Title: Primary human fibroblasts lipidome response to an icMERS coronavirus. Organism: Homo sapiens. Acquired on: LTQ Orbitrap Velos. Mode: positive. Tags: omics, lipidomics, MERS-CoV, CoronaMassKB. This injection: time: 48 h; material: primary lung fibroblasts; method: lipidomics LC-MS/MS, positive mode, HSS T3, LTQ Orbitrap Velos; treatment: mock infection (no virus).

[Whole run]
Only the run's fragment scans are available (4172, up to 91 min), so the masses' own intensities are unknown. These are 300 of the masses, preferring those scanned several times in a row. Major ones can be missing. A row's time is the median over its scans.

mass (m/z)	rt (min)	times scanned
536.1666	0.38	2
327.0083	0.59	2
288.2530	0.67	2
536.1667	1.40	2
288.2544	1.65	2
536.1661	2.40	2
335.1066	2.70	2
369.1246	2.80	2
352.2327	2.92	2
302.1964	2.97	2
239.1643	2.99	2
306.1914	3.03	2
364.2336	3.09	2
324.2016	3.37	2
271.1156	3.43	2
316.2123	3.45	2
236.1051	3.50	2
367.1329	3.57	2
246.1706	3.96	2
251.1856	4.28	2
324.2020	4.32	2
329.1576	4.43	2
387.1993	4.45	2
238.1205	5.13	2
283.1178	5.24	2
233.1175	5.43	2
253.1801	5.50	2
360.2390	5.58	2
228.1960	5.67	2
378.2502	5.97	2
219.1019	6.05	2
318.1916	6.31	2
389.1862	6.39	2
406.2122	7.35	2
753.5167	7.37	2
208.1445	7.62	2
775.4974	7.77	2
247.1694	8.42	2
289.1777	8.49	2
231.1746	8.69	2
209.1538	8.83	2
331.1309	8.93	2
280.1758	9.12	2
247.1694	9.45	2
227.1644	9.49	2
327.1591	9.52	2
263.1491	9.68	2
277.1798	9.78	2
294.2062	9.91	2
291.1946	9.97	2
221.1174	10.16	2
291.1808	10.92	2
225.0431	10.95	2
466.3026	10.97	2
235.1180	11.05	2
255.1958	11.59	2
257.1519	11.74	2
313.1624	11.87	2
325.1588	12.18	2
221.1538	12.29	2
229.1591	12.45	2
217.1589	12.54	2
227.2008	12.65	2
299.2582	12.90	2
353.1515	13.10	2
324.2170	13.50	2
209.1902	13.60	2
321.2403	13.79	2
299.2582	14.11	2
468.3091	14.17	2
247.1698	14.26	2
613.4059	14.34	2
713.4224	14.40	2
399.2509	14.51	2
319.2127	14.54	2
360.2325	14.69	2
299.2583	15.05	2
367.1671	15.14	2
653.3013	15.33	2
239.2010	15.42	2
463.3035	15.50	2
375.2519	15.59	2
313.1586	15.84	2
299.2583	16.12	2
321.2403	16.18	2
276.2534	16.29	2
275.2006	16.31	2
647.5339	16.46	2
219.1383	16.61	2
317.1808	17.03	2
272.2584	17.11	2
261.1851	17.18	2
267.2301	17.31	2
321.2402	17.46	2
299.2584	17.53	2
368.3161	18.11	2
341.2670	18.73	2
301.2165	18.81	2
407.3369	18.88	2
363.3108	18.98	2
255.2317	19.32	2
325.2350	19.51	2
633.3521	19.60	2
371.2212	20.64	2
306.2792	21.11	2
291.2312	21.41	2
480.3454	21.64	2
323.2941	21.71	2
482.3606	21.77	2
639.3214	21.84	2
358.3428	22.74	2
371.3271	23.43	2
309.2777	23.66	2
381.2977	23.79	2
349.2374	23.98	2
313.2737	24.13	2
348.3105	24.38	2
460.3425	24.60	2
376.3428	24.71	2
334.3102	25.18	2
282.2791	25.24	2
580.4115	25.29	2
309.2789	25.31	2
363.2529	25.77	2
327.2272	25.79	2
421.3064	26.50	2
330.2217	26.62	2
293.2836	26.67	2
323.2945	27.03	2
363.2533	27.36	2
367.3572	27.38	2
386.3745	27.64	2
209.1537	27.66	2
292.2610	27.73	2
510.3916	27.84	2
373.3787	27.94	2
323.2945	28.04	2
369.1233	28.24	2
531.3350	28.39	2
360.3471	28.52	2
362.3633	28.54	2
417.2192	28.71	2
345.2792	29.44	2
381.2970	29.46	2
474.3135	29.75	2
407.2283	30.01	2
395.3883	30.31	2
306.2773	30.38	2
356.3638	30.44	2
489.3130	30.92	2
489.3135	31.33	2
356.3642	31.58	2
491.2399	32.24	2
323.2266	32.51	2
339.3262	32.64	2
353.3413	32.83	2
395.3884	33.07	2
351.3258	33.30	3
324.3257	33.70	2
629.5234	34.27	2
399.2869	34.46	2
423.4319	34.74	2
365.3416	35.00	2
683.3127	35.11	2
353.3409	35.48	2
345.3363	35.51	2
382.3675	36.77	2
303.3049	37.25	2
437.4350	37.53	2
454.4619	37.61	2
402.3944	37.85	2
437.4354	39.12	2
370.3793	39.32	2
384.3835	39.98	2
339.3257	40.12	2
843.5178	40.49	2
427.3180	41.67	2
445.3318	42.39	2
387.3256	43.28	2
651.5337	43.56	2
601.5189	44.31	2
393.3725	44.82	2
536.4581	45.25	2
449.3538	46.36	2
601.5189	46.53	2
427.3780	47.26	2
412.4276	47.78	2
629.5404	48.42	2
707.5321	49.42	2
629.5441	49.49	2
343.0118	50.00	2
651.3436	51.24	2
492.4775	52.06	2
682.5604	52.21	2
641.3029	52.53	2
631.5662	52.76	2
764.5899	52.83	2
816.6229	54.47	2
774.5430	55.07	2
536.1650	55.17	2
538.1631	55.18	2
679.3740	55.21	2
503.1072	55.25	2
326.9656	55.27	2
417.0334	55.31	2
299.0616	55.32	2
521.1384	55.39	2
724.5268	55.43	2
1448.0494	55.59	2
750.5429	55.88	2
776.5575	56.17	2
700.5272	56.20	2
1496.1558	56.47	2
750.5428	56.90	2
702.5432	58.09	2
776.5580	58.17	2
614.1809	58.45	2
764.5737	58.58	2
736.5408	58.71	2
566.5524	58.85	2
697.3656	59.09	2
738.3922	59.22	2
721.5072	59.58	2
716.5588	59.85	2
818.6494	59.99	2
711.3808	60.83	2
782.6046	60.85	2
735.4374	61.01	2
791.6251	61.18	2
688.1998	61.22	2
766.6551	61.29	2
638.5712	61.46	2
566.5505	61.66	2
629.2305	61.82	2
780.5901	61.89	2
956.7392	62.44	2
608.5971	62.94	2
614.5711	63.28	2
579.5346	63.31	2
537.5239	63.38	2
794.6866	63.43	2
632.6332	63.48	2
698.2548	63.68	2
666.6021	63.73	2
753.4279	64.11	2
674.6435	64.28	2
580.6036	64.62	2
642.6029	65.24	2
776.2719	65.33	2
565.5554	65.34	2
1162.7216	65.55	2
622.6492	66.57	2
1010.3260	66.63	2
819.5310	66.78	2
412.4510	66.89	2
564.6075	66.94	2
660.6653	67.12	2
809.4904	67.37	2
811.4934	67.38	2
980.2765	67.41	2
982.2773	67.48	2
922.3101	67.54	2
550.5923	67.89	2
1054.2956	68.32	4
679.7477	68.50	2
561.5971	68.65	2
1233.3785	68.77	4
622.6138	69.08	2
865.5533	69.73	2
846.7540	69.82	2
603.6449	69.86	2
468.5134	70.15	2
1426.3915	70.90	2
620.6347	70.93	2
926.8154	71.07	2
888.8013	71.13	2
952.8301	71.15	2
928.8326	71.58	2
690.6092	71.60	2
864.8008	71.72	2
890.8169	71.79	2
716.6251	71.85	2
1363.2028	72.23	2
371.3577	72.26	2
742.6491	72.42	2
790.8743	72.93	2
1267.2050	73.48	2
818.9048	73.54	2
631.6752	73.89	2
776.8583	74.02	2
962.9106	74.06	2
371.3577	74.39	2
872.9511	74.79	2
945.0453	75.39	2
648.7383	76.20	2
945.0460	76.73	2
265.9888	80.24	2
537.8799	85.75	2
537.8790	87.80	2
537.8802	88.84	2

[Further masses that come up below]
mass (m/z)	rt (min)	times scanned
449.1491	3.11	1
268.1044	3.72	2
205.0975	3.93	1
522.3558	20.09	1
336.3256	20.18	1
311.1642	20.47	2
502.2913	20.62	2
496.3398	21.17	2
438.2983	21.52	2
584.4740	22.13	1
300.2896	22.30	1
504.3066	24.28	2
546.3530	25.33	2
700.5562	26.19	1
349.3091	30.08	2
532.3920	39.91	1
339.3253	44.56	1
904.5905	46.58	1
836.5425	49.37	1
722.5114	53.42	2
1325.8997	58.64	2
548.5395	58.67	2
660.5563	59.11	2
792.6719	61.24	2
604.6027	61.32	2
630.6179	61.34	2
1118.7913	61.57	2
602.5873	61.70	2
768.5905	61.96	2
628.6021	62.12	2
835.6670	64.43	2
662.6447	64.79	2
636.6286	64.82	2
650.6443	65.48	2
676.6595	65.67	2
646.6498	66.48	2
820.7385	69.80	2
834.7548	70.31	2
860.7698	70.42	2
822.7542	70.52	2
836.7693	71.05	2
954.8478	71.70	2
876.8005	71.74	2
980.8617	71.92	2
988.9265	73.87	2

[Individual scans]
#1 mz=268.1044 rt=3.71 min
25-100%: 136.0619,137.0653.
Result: Likely Adenosine, Nc1ncnc2c1ncn2C1OC(CO)C(O)C1O (C10H13N5O4, [M+H]+). Confidence 0.79.
Peaks:
- m/z 136.0619 C5H6N5+ protonated adenine
Candidates for C10H13N5O4 [M+H]+, with the chance of each:
- Adenosine, Nc1ncnc2c1ncn2C1OC(CO)C(O)C1O: 79%
- something else: 21%

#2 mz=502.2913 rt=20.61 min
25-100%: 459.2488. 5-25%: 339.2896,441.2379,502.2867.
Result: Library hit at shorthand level: LPE 18:1 | C23H46NO7P | [M+Na]+. (lysophosphatidylethanolamine).
Peaks:
- m/z 339.2896 C21H39O3+
- m/z 441.2379 C21H39NaO6P+ loss of C2H7NO
- m/z 459.2488 C21H41NaO7P+ loss of C2H5N
- m/z 502.2867 precursor

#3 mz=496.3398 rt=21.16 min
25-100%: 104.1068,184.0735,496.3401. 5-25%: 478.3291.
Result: Fragments are those of a lysophosphatidylcholine. Mass fits LPC 16:0, C24H50NO7P, as [M+H]+.
Peaks:
- m/z 104.1068 C5H14NO+
- m/z 184.0735 C5H15NO4P+
- m/z 478.3291 C24H49NO6P+ loss of H2O
- m/z 496.3401 precursor

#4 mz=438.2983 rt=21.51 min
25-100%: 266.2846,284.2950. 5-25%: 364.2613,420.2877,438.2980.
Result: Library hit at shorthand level: LPE O-16:1 | C21H44NO6P | [M+H]+. Class: ether lysophosphatidylethanolamine.
Peaks:
- m/z 266.2846 C18H36N+
- m/z 284.2950 C18H38NO+
- m/z 364.2613 C18H39NO4P+ loss of C3H6O2
- m/z 420.2877 C21H43NO5P+ loss of H2O
- m/z 438.2980 precursor

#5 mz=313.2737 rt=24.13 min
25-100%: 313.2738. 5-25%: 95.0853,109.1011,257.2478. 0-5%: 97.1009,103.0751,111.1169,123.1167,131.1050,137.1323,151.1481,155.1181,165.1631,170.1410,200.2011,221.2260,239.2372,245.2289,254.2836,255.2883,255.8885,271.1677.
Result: Likely the lipid MG 16:0 (C19H38O4, [M+H-H2O]+). Confidence 0.73.
Peaks:
- m/z 95.0853 C7H11+
- m/z 97.1009 C7H13+
- m/z 103.0751 C5H11O2+
- m/z 109.1011 C8H13+
- m/z 111.1169 C8H15+
- m/z 123.1167 C9H15+
- m/z 137.1323 C10H17+
- m/z 151.1481 C11H19+
- m/z 165.1631 C12H21+
- m/z 221.2260 C16H29+ loss of C3H8O3
- m/z 239.2372 C16H31O+ loss of C3H6O2
- m/z 257.2478 C16H33O2+ loss of C3H4O
- m/z 313.2738 precursor

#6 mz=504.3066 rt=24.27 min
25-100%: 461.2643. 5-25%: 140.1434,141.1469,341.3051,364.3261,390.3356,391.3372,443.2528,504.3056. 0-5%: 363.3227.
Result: Tentatively the lipid LPE 18:0 (C23H48NO7P, [M+Na]+). Confidence 0.65.
Peaks:
- m/z 140.1434 C9H18N+
- m/z 341.3051 C21H41O3+
- m/z 363.3227 C22H44NaO2+
- m/z 443.2528 C21H41NaO6P+ loss of C2H7NO
- m/z 461.2643 C21H43NaO7P+ loss of C2H5N
- m/z 504.3056 precursor

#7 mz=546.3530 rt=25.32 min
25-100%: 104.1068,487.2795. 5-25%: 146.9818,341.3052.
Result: [M+Na]+ of LPC 18:0, C26H54NO7P; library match, given at the level the spectrum supports. Branching and the place of the chain on the backbone are not determined. (lysophosphatidylcholine).
Peaks:
- m/z 104.1068 C5H14NO+
- m/z 146.9818 C2H5NaO4P+
- m/z 341.3052 C21H41O3+
- m/z 487.2795 C23H45NaO7P+ loss of C3H9N

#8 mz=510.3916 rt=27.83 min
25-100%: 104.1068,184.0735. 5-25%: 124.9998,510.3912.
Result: C26H56NO6P, seen as [M+H]+: LPC O-18:0. Compound class: ether lysophosphatidylcholine.
Peaks:
- m/z 104.1068 C5H14NO+
- m/z 124.9998 C2H6O4P+
- m/z 184.0735 C5H15NO4P+
- m/z 510.3912 precursor

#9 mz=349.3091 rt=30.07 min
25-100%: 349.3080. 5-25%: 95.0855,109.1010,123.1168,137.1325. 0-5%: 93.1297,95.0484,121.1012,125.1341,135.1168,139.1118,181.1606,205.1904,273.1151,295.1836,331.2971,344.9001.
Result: Likely the lipid FA 23:3 (C23H40O2, [M+H]+). Confidence 0.77.
Peaks:
- m/z 95.0484 C6H7O+
- m/z 95.0855 C7H11+
- m/z 109.1010 C8H13+
- m/z 121.1012 C9H13+
- m/z 123.1168 C9H15+
- m/z 135.1168 C10H15+
- m/z 137.1325 C10H17+
- m/z 139.1118 C9H15O+
- m/z 349.3080 precursor

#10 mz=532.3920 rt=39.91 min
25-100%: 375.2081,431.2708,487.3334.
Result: Likely Irgafos 38, CCOP(Oc1c(C)cc(C(C)(C)C)cc1C(C)(C)C)Oc1c(C)cc(C(C)(C)C)cc1C(C)(C)C or a close isomer (C32H51O3P, [M+NH4]+). A better scan would help confirm this. Confidence 0.73.
Peaks:
- m/z 375.2081 C22H32O3P+
- m/z 431.2708 C26H40O3P+
- m/z 487.3334 C30H48O3P+ loss of C2H7N
Candidates for C32H51O3P [M+NH4]+, with the chance of each:
- Irgafos 38, CCOP(Oc1c(C)cc(C(C)(C)C)cc1C(C)(C)C)Oc1c(C)cc(C(C)(C)C)cc1C(C)(C)C: 39%
- bis(2,6-ditert-butyl-4-methylphenyl) ethyl phosphite, CCOP(Oc1c(C(C)(C)C)cc(C)cc1C(C)(C)C)Oc1c(C(C)(C)C)cc(C)cc1C(C)(C)C: 15%
- something else: 46%

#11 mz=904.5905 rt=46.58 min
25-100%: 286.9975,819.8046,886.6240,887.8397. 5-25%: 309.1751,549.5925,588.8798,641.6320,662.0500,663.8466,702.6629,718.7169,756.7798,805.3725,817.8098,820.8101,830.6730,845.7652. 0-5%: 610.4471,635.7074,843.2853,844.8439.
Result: Tentatively the lipid PI 38:4 (C47H83O13P, [M+NH4]+).

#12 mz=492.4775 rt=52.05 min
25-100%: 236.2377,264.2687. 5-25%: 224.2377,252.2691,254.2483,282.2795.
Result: [M+H-H2O]+ of Cer 32:1;O2, C32H63NO3 (rule-based lipid annotation). Sum composition; the individual chains are not resolved.
Peaks:
- m/z 224.2377 C15H30N+
- m/z 236.2377 C16H30N+
- m/z 252.2691 C17H34N+
- m/z 254.2483 C16H32NO+
- m/z 264.2687 C18H34N+
- m/z 282.2795 C18H36NO+

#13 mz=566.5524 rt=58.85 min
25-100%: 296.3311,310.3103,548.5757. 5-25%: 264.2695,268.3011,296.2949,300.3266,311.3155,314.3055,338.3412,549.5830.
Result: [M+H]+ of Cer 36:1;O2, C36H71NO3. Confidence 0.92.
Peaks:
- m/z 264.2695 C18H34N+
- m/z 268.3011 C18H38N+
- m/z 296.2949 C19H38NO+
- m/z 296.3311 C20H42N+
- m/z 300.3266 C19H42NO+
- m/z 310.3103 C20H40NO+
- m/z 314.3055 C19H40NO2+
- m/z 338.3412 C22H44NO+

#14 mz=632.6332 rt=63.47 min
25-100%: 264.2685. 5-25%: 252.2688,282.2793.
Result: [M+H-H2O]+ of Cer 18:1;O2/24:0, C42H83NO3 (rule-based lipid annotation).
Peaks:
- m/z 252.2688 C17H34N+
- m/z 264.2685 C18H34N+
- m/z 282.2793 C18H36NO+

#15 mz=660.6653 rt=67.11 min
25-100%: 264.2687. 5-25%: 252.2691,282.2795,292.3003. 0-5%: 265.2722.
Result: [M+H-H2O]+ of Cer 18:1;O2/26:0, C44H87NO3 (rule-based lipid annotation).
Peaks:
- m/z 252.2691 C17H34N+
- m/z 264.2687 C18H34N+
- m/z 282.2795 C18H36NO+
- m/z 292.3003 C20H38N+

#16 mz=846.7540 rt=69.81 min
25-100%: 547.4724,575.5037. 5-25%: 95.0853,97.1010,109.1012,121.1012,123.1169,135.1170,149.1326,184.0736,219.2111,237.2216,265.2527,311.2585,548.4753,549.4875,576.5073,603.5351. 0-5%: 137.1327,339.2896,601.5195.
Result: Lipid: TG 50:3 (C53H96O6, [M+NH4]+).
Peaks:
- m/z 95.0853 C7H11+
- m/z 97.1010 C7H13+
- m/z 109.1012 C8H13+
- m/z 121.1012 C9H13+
- m/z 123.1169 C9H15+
- m/z 135.1170 C10H15+
- m/z 137.1327 C10H17+
- m/z 149.1326 C11H17+
- m/z 219.2111 C16H27+
- m/z 237.2216 C16H29O+
- m/z 265.2527 C18H33O+
- m/z 311.2585 C19H35O3+
- m/z 339.2896 C21H39O3+
- m/z 547.4724 C35H63O4+
- m/z 549.4875 C35H65O4+
- m/z 575.5037 C37H67O4+
- m/z 601.5195 C39H69O4+
- m/z 603.5351 C39H71O4+

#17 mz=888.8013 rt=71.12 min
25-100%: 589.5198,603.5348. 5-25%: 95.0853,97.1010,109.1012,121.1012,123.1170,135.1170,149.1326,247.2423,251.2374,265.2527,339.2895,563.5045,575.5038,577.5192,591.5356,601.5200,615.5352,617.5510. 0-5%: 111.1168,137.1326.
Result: triacylglycerol; TG 53:3; C56H102O6; [M+NH4]+.
Peaks:
- m/z 95.0853 C7H11+
- m/z 97.1010 C7H13+
- m/z 109.1012 C8H13+
- m/z 111.1168 C8H15+
- m/z 121.1012 C9H13+
- m/z 123.1170 C9H15+
- m/z 135.1170 C10H15+
- m/z 137.1326 C10H17+
- m/z 149.1326 C11H17+
- m/z 247.2423 C18H31+
- m/z 251.2374 C17H31O+
- m/z 265.2527 C18H33O+
- m/z 339.2895 C21H39O3+
- m/z 563.5045 C36H67O4+
- m/z 575.5038 C37H67O4+
- m/z 577.5192 C37H69O4+
- m/z 589.5198 C38H69O4+
- m/z 591.5356 C38H71O4+
- m/z 601.5200 C39H69O4+
- m/z 603.5348 C39H71O4+
- m/z 615.5352 C40H71O4+
- m/z 617.5510 C40H73O4+

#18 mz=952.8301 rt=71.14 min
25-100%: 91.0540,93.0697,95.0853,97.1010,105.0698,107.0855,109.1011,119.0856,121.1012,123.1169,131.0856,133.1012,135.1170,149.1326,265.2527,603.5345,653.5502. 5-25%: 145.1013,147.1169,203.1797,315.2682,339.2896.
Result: Level 3: TG 58:6 | C61H106O6 | [M+NH4]+.
Peaks:
- m/z 91.0540 C7H7+
- m/z 93.0697 C7H9+
- m/z 95.0853 C7H11+
- m/z 97.1010 C7H13+
- m/z 105.0698 C8H9+
- m/z 107.0855 C8H11+
- m/z 109.1011 C8H13+
- m/z 119.0856 C9H11+
- m/z 121.1012 C9H13+
- m/z 123.1169 C9H15+
- m/z 131.0856 C10H11+
- m/z 133.1012 C10H13+
- m/z 135.1170 C10H15+
- m/z 145.1013 C11H13+
- m/z 147.1169 C11H15+
- m/z 149.1326 C11H17+
- m/z 203.1797 C15H23+
- m/z 265.2527 C18H33O+
- m/z 315.2682 C22H35O+
- m/z 339.2896 C21H39O3+
- m/z 603.5345 C39H71O4+
- m/z 653.5502 C43H73O4+

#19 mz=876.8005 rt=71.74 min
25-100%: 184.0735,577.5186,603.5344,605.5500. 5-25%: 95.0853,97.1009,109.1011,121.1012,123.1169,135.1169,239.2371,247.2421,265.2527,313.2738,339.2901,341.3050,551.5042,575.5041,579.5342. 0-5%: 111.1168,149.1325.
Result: Level 3: TG 52:2 | C55H102O6 | [M+NH4]+.
Peaks:
- m/z 95.0853 C7H11+
- m/z 97.1009 C7H13+
- m/z 109.1011 C8H13+
- m/z 111.1168 C8H15+
- m/z 121.1012 C9H13+
- m/z 123.1169 C9H15+
- m/z 135.1169 C10H15+
- m/z 149.1325 C11H17+
- m/z 239.2371 C16H31O+
- m/z 247.2421 C18H31+
- m/z 265.2527 C18H33O+
- m/z 313.2738 C19H37O3+
- m/z 339.2901 C21H39O3+
- m/z 341.3050 C21H41O3+
- m/z 551.5042 C35H67O4+
- m/z 575.5041 C37H67O4+
- m/z 577.5186 C37H69O4+
- m/z 579.5342 C37H71O4+
- m/z 603.5344 C39H71O4+
- m/z 605.5500 C39H73O4+

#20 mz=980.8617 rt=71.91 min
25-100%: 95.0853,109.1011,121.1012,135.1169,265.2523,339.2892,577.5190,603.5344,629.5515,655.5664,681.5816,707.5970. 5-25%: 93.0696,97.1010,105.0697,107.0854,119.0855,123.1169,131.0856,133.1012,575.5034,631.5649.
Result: Level 3: TG 60:6 | C63H110O6 | [M+NH4]+.
Peaks:
- m/z 93.0696 C7H9+
- m/z 95.0853 C7H11+
- m/z 97.1010 C7H13+
- m/z 105.0697 C8H9+
- m/z 107.0854 C8H11+
- m/z 109.1011 C8H13+
- m/z 119.0855 C9H11+
- m/z 121.1012 C9H13+
- m/z 123.1169 C9H15+
- m/z 131.0856 C10H11+
- m/z 133.1012 C10H13+
- m/z 135.1169 C10H15+
- m/z 265.2523 C18H33O+
- m/z 339.2892 C21H39O3+
- m/z 575.5034 C37H67O4+
- m/z 577.5190 C37H69O4+
- m/z 603.5344 C39H71O4+
- m/z 629.5515 C41H73O4+
- m/z 631.5649 C41H75O4+
- m/z 655.5664 C43H75O4+
- m/z 681.5816 C45H77O4+
- m/z 707.5970 C47H79O4+

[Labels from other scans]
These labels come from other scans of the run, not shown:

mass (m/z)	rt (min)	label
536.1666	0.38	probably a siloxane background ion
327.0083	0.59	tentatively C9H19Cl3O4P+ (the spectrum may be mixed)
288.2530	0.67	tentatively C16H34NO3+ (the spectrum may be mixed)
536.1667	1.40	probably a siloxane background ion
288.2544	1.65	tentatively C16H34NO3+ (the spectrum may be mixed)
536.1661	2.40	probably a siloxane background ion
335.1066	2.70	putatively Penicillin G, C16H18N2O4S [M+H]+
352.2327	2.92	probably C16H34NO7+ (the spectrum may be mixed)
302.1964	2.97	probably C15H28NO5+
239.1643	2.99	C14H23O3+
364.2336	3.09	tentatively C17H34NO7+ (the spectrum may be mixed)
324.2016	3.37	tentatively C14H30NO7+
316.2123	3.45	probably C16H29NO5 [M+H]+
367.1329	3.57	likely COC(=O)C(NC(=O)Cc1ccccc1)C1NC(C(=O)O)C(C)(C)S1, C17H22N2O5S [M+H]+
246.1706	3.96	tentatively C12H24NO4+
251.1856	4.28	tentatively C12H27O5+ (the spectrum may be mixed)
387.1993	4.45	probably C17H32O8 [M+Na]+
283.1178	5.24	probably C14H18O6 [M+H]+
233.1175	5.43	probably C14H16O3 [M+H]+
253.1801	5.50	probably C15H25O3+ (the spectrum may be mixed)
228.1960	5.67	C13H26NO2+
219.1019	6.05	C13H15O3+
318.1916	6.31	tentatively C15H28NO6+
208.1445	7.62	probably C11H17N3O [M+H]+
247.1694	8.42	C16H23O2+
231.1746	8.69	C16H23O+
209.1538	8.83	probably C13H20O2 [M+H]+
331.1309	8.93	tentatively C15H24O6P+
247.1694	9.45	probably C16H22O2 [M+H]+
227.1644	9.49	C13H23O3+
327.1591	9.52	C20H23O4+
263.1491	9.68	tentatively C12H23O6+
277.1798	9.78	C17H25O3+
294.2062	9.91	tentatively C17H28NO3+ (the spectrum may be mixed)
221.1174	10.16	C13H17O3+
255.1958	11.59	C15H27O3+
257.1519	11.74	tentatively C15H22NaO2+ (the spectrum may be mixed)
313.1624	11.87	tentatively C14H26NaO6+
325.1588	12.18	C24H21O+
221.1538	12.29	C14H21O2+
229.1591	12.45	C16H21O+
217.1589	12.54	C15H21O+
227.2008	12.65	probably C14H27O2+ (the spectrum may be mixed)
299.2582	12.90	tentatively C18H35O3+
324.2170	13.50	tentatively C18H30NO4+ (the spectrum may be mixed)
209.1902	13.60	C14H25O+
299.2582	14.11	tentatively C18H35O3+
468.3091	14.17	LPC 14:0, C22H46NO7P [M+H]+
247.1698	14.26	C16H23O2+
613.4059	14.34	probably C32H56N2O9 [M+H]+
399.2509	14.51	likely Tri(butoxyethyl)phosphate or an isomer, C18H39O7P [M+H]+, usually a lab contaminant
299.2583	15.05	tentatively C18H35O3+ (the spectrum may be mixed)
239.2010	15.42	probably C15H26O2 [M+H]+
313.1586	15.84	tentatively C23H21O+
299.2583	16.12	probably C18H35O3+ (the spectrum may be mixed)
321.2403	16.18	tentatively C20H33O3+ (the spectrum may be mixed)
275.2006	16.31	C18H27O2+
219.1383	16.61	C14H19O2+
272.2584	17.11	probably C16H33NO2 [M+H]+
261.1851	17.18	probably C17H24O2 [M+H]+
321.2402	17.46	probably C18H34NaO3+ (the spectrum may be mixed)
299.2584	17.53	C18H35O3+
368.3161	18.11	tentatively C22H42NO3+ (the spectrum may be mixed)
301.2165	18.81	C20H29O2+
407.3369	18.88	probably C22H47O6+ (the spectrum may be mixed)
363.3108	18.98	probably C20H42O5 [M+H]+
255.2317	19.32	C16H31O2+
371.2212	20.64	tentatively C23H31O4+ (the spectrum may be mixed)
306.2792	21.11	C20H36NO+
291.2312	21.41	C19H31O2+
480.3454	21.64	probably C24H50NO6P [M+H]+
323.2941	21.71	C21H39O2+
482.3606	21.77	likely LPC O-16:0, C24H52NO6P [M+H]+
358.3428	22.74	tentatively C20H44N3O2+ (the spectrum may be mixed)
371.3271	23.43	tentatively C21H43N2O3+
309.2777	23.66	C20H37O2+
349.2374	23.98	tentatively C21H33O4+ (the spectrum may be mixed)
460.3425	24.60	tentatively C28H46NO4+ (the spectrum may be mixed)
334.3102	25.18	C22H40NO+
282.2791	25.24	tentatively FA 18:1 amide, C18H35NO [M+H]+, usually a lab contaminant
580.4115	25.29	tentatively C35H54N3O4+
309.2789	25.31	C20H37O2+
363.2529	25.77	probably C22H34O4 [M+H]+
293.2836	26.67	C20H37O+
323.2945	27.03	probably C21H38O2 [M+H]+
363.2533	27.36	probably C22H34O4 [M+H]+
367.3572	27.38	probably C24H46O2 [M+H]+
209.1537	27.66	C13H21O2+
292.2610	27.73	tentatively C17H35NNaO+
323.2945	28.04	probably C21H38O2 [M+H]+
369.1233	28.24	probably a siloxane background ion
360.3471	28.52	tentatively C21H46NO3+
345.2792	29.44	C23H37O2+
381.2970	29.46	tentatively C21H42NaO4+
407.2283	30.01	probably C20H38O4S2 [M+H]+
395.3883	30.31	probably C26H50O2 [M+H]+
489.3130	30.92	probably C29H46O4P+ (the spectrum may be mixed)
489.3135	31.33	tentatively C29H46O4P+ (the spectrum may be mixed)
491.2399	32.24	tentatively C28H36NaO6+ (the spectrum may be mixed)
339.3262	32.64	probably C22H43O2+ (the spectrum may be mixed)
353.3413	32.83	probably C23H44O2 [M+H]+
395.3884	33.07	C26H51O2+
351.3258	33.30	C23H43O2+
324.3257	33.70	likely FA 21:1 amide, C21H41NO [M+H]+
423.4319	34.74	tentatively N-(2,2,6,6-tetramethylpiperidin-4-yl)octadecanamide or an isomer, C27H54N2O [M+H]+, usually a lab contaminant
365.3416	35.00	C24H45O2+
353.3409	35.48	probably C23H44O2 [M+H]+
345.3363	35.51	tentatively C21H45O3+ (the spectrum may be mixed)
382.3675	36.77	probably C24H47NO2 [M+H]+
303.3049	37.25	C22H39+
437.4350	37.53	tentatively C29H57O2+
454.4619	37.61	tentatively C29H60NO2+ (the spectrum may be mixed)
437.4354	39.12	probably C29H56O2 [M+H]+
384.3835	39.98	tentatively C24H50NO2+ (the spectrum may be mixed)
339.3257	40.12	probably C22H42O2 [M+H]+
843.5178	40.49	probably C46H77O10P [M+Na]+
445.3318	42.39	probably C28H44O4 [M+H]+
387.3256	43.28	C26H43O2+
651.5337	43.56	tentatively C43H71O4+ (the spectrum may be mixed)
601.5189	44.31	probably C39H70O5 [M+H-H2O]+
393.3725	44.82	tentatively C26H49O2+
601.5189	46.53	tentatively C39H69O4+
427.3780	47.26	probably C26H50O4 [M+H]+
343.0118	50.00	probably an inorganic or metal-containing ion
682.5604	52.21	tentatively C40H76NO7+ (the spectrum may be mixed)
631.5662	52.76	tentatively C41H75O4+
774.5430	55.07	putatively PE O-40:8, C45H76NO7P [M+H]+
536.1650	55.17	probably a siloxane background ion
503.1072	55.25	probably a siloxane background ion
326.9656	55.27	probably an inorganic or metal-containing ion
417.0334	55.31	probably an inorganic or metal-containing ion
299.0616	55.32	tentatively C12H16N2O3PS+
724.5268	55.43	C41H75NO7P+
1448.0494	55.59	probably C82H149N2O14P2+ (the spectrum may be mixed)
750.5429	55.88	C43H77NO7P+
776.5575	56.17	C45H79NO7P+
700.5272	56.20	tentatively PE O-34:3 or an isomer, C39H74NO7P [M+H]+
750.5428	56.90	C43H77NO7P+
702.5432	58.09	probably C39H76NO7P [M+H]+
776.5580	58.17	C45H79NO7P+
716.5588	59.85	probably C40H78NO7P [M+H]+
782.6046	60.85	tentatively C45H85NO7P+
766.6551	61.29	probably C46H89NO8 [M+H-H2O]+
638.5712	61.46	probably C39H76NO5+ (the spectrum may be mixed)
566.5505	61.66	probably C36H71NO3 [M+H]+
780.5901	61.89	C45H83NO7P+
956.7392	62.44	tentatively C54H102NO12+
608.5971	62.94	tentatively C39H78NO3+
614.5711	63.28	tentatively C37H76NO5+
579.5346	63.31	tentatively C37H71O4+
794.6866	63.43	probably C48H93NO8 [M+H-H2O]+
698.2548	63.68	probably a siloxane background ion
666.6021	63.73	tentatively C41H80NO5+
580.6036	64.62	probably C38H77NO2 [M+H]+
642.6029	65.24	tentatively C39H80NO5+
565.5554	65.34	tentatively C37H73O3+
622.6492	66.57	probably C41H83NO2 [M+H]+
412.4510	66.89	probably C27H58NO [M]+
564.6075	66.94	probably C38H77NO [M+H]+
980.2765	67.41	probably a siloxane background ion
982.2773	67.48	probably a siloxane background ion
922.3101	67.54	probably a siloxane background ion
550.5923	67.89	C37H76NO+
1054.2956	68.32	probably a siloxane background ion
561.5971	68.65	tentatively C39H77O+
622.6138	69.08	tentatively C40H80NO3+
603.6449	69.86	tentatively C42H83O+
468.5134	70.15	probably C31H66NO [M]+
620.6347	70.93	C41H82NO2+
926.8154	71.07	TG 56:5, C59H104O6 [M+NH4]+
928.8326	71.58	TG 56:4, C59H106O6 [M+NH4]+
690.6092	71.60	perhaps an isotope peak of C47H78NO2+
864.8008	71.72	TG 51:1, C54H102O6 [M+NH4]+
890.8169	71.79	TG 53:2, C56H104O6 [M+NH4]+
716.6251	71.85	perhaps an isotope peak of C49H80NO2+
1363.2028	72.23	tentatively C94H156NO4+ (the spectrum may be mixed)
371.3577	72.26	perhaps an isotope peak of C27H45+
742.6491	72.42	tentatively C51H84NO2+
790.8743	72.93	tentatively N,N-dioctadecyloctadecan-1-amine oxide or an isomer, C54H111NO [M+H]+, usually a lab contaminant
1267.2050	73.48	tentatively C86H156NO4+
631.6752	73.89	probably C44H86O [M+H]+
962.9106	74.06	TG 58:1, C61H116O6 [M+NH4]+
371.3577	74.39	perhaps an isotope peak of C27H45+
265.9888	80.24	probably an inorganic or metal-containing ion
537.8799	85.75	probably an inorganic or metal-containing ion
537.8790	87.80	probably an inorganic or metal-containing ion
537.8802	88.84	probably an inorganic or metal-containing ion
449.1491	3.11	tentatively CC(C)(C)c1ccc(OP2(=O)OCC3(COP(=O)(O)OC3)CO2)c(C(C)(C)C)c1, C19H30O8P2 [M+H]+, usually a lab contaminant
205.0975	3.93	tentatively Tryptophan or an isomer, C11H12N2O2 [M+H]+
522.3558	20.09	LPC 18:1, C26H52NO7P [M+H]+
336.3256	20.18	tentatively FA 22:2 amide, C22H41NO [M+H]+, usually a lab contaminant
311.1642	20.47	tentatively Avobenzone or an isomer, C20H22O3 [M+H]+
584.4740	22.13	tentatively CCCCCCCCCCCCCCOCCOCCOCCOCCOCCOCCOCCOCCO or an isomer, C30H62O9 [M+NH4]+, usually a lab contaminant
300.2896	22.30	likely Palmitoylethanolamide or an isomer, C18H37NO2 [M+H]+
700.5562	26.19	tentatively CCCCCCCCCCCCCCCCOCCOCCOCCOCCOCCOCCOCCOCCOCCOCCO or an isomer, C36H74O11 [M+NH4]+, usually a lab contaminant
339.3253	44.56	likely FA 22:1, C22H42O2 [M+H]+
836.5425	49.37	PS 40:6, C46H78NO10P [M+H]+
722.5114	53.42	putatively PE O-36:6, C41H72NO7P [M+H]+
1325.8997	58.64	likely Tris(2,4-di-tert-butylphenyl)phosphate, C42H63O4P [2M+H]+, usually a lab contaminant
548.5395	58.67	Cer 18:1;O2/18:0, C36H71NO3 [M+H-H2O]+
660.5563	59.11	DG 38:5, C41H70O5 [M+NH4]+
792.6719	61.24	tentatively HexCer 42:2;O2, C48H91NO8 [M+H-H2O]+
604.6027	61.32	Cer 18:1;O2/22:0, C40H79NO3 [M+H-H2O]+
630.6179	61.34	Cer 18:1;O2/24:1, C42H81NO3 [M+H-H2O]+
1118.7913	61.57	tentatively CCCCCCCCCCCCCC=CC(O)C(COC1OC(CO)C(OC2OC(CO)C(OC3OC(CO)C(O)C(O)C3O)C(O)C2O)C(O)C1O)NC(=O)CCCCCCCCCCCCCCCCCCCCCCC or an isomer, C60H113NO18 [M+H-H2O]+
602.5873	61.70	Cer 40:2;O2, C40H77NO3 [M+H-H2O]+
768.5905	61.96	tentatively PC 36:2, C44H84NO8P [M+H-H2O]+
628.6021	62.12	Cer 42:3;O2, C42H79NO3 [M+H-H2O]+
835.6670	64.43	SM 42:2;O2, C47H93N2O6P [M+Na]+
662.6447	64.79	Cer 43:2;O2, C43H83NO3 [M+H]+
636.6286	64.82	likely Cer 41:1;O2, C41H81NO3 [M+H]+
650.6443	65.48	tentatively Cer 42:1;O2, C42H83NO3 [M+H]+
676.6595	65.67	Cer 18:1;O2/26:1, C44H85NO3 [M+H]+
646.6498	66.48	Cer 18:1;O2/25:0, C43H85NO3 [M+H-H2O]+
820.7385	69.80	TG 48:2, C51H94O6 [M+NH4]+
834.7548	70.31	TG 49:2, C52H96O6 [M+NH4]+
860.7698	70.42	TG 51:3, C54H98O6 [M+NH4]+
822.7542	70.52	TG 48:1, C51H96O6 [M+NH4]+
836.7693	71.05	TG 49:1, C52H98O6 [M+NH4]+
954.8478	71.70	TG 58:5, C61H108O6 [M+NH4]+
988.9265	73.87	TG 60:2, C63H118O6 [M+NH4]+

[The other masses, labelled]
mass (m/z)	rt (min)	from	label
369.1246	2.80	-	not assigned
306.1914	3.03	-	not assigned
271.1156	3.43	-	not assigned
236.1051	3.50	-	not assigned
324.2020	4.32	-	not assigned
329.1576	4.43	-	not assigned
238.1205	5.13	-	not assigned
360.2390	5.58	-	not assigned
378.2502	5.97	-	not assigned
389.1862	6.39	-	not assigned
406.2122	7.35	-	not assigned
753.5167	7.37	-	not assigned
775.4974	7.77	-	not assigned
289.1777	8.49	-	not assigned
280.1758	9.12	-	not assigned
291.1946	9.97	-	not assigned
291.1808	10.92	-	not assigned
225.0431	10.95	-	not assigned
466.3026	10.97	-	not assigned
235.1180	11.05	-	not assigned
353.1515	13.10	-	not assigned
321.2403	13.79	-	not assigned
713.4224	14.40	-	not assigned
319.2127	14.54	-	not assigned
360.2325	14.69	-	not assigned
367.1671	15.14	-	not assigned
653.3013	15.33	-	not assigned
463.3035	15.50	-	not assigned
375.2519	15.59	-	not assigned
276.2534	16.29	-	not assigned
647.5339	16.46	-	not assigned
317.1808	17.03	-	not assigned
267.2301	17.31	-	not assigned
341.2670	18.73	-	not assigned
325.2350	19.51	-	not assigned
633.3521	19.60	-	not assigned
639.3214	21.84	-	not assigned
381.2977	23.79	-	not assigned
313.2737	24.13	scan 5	likely MG 16:0, C19H38O4 [M+H-H2O]+
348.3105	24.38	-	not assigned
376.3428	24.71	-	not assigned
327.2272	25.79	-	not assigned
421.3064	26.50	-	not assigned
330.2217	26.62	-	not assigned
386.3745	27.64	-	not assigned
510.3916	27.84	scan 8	putatively LPC O-18:0, C26H56NO6P [M+H]+
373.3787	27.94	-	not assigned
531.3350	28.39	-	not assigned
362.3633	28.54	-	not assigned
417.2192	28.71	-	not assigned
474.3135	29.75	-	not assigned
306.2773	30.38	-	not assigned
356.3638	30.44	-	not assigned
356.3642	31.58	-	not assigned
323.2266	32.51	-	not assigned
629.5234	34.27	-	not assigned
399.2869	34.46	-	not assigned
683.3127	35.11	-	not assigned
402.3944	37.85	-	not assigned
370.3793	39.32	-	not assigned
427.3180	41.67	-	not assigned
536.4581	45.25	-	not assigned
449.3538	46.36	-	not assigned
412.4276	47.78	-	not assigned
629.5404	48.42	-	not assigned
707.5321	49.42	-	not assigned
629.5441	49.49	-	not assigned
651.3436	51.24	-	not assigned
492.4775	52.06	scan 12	Cer 32:1;O2, C32H63NO3 [M+H-H2O]+
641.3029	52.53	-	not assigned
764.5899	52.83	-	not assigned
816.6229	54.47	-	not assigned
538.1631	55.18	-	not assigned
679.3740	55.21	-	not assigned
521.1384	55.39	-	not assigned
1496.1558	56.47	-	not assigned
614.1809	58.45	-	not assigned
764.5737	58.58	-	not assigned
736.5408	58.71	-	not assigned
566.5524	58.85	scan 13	Cer 36:1;O2, C36H71NO3 [M+H]+
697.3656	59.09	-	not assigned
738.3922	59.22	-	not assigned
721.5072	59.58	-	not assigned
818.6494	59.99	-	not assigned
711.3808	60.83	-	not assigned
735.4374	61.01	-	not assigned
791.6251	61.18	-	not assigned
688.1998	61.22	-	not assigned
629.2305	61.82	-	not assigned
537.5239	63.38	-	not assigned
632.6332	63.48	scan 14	Cer 18:1;O2/24:0, C42H83NO3 [M+H-H2O]+
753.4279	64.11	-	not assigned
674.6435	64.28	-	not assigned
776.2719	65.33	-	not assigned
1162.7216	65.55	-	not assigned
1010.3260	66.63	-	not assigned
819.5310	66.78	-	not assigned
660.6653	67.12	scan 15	Cer 18:1;O2/26:0, C44H87NO3 [M+H-H2O]+
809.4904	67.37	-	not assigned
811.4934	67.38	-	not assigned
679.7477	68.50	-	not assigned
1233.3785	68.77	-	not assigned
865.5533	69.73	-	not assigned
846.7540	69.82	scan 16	TG 50:3, C53H96O6 [M+NH4]+
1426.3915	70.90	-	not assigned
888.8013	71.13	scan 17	TG 53:3, C56H102O6 [M+NH4]+
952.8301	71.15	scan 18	TG 58:6, C61H106O6 [M+NH4]+
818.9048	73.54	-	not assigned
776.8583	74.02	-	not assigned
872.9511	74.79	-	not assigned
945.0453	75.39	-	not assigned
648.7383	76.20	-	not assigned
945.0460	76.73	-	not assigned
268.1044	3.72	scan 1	likely Adenosine, C10H13N5O4 [M+H]+
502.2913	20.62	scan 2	putatively LPE 18:1, C23H46NO7P [M+Na]+
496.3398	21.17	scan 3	LPC 16:0, C24H50NO7P [M+H]+
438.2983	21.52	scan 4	putatively LPE O-16:1, C21H44NO6P [M+H]+
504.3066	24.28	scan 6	tentatively LPE 18:0, C23H48NO7P [M+Na]+
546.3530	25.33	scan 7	putatively LPC 18:0, C26H54NO7P [M+Na]+
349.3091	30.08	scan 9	likely FA 23:3, C23H40O2 [M+H]+
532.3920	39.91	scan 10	likely Irgafos 38 or an isomer, C32H51O3P [M+NH4]+, usually a lab contaminant
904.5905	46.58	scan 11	tentatively PI 38:4, C47H83O13P [M+NH4]+
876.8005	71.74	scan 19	TG 52:2, C55H102O6 [M+NH4]+
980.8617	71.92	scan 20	TG 60:6, C63H110O6 [M+NH4]+

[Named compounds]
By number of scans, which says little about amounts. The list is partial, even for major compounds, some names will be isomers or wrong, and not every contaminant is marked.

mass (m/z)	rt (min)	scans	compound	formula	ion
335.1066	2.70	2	putatively Penicillin G	C16H18N2O4S	[M+H]+
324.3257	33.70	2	likely FA 21:1 amide	C21H41NO	[M+H]+
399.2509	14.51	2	likely Tri(butoxyethyl)phosphate or an isomer, usually a lab contaminant	C18H39O7P	[M+H]+
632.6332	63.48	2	Cer 18:1;O2/24:0	C42H83NO3	[M+H-H2O]+
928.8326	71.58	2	TG 56:4	C59H106O6	[M+NH4]+
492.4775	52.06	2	Cer 32:1;O2	C32H63NO3	[M+H-H2O]+
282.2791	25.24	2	tentatively FA 18:1 amide, usually a lab contaminant	C18H35NO	[M+H]+
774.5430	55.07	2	putatively PE O-40:8	C45H76NO7P	[M+H]+
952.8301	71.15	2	TG 58:6	C61H106O6	[M+NH4]+
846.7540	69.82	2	TG 50:3	C53H96O6	[M+NH4]+
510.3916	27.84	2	putatively LPC O-18:0	C26H56NO6P	[M+H]+
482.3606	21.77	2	likely LPC O-16:0	C24H52NO6P	[M+H]+
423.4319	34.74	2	tentatively N-(2,2,6,6-tetramethylpiperidin-4-yl)octadecanamide or an isomer, usually a lab contaminant	C27H54N2O	[M+H]+
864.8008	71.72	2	TG 51:1	C54H102O6	[M+NH4]+
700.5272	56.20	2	tentatively PE O-34:3 or an isomer	C39H74NO7P	[M+H]+
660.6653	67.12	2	Cer 18:1;O2/26:0	C44H87NO3	[M+H-H2O]+
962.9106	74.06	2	TG 58:1	C61H116O6	[M+NH4]+
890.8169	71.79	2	TG 53:2	C56H104O6	[M+NH4]+
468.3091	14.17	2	LPC 14:0	C22H46NO7P	[M+H]+
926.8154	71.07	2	TG 56:5	C59H104O6	[M+NH4]+
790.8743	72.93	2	tentatively N,N-dioctadecyloctadecan-1-amine oxide or an isomer, usually a lab contaminant	C54H111NO	[M+H]+
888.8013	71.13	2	TG 53:3	C56H102O6	[M+NH4]+
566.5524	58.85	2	Cer 36:1;O2	C36H71NO3	[M+H]+
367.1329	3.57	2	likely COC(=O)C(NC(=O)Cc1ccccc1)C1NC(C(=O)O)C(C)(C)S1	C17H22N2O5S	[M+H]+
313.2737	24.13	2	likely MG 16:0	C19H38O4	[M+H-H2O]+
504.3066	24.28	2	tentatively LPE 18:0	C23H48NO7P	[M+Na]+
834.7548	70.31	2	TG 49:2	C52H96O6	[M+NH4]+
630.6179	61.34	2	Cer 18:1;O2/24:1	C42H81NO3	[M+H-H2O]+
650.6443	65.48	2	tentatively Cer 42:1;O2	C42H83NO3	[M+H]+
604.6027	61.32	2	Cer 18:1;O2/22:0	C40H79NO3	[M+H-H2O]+
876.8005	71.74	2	TG 52:2	C55H102O6	[M+NH4]+
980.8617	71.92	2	TG 60:6	C63H110O6	[M+NH4]+
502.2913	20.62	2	putatively LPE 18:1	C23H46NO7P	[M+Na]+
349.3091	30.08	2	likely FA 23:3	C23H40O2	[M+H]+
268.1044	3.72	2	likely Adenosine	C10H13N5O4	[M+H]+
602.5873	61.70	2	Cer 40:2;O2	C40H77NO3	[M+H-H2O]+
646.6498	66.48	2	Cer 18:1;O2/25:0	C43H85NO3	[M+H-H2O]+
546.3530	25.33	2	putatively LPC 18:0	C26H54NO7P	[M+Na]+
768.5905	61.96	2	tentatively PC 36:2	C44H84NO8P	[M+H-H2O]+
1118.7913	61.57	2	tentatively CCCCCCCCCCCCCC=CC(O)C(COC1OC(CO)C(OC2OC(CO)C(OC3OC(CO)C(O)C(O)C3O)C(O)C2O)C(O)C1O)NC(=O)CCCCCCCCCCCCCCCCCCCCCCC or an isomer	C60H113NO18	[M+H-H2O]+
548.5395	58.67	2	Cer 18:1;O2/18:0	C36H71NO3	[M+H-H2O]+
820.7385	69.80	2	TG 48:2	C51H94O6	[M+NH4]+
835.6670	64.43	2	SM 42:2;O2	C47H93N2O6P	[M+Na]+
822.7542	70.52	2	TG 48:1	C51H96O6	[M+NH4]+
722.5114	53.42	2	putatively PE O-36:6	C41H72NO7P	[M+H]+
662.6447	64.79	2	Cer 43:2;O2	C43H83NO3	[M+H]+
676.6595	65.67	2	Cer 18:1;O2/26:1	C44H85NO3	[M+H]+
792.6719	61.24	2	tentatively HexCer 42:2;O2	C48H91NO8	[M+H-H2O]+
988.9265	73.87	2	TG 60:2	C63H118O6	[M+NH4]+
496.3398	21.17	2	LPC 16:0	C24H50NO7P	[M+H]+
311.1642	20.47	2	tentatively Avobenzone or an isomer	C20H22O3	[M+H]+
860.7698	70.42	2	TG 51:3	C54H98O6	[M+NH4]+
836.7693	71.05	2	TG 49:1	C52H98O6	[M+NH4]+
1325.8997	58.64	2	likely Tris(2,4-di-tert-butylphenyl)phosphate, usually a lab contaminant	C42H63O4P	[2M+H]+
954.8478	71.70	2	TG 58:5	C61H108O6	[M+NH4]+
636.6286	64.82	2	likely Cer 41:1;O2	C41H81NO3	[M+H]+
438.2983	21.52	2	putatively LPE O-16:1	C21H44NO6P	[M+H]+
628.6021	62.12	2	Cer 42:3;O2	C42H79NO3	[M+H-H2O]+
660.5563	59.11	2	DG 38:5	C41H70O5	[M+NH4]+
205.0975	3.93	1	tentatively Tryptophan or an isomer	C11H12N2O2	[M+H]+
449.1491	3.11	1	tentatively CC(C)(C)c1ccc(OP2(=O)OCC3(COP(=O)(O)OC3)CO2)c(C(C)(C)C)c1, usually a lab contaminant	C19H30O8P2	[M+H]+
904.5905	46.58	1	tentatively PI 38:4	C47H83O13P	[M+NH4]+
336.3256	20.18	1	tentatively FA 22:2 amide, usually a lab contaminant	C22H41NO	[M+H]+
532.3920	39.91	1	likely Irgafos 38 or an isomer, usually a lab contaminant	C32H51O3P	[M+NH4]+
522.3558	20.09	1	LPC 18:1	C26H52NO7P	[M+H]+
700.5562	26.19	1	tentatively CCCCCCCCCCCCCCCCOCCOCCOCCOCCOCCOCCOCCOCCOCCOCCO or an isomer, usually a lab contaminant	C36H74O11	[M+NH4]+
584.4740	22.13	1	tentatively CCCCCCCCCCCCCCOCCOCCOCCOCCOCCOCCOCCOCCO or an isomer, usually a lab contaminant	C30H62O9	[M+NH4]+
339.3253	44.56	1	likely FA 22:1	C22H42O2	[M+H]+
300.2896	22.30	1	likely Palmitoylethanolamide or an isomer	C18H37NO2	[M+H]+
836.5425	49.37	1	PS 40:6	C46H78NO10P	[M+H]+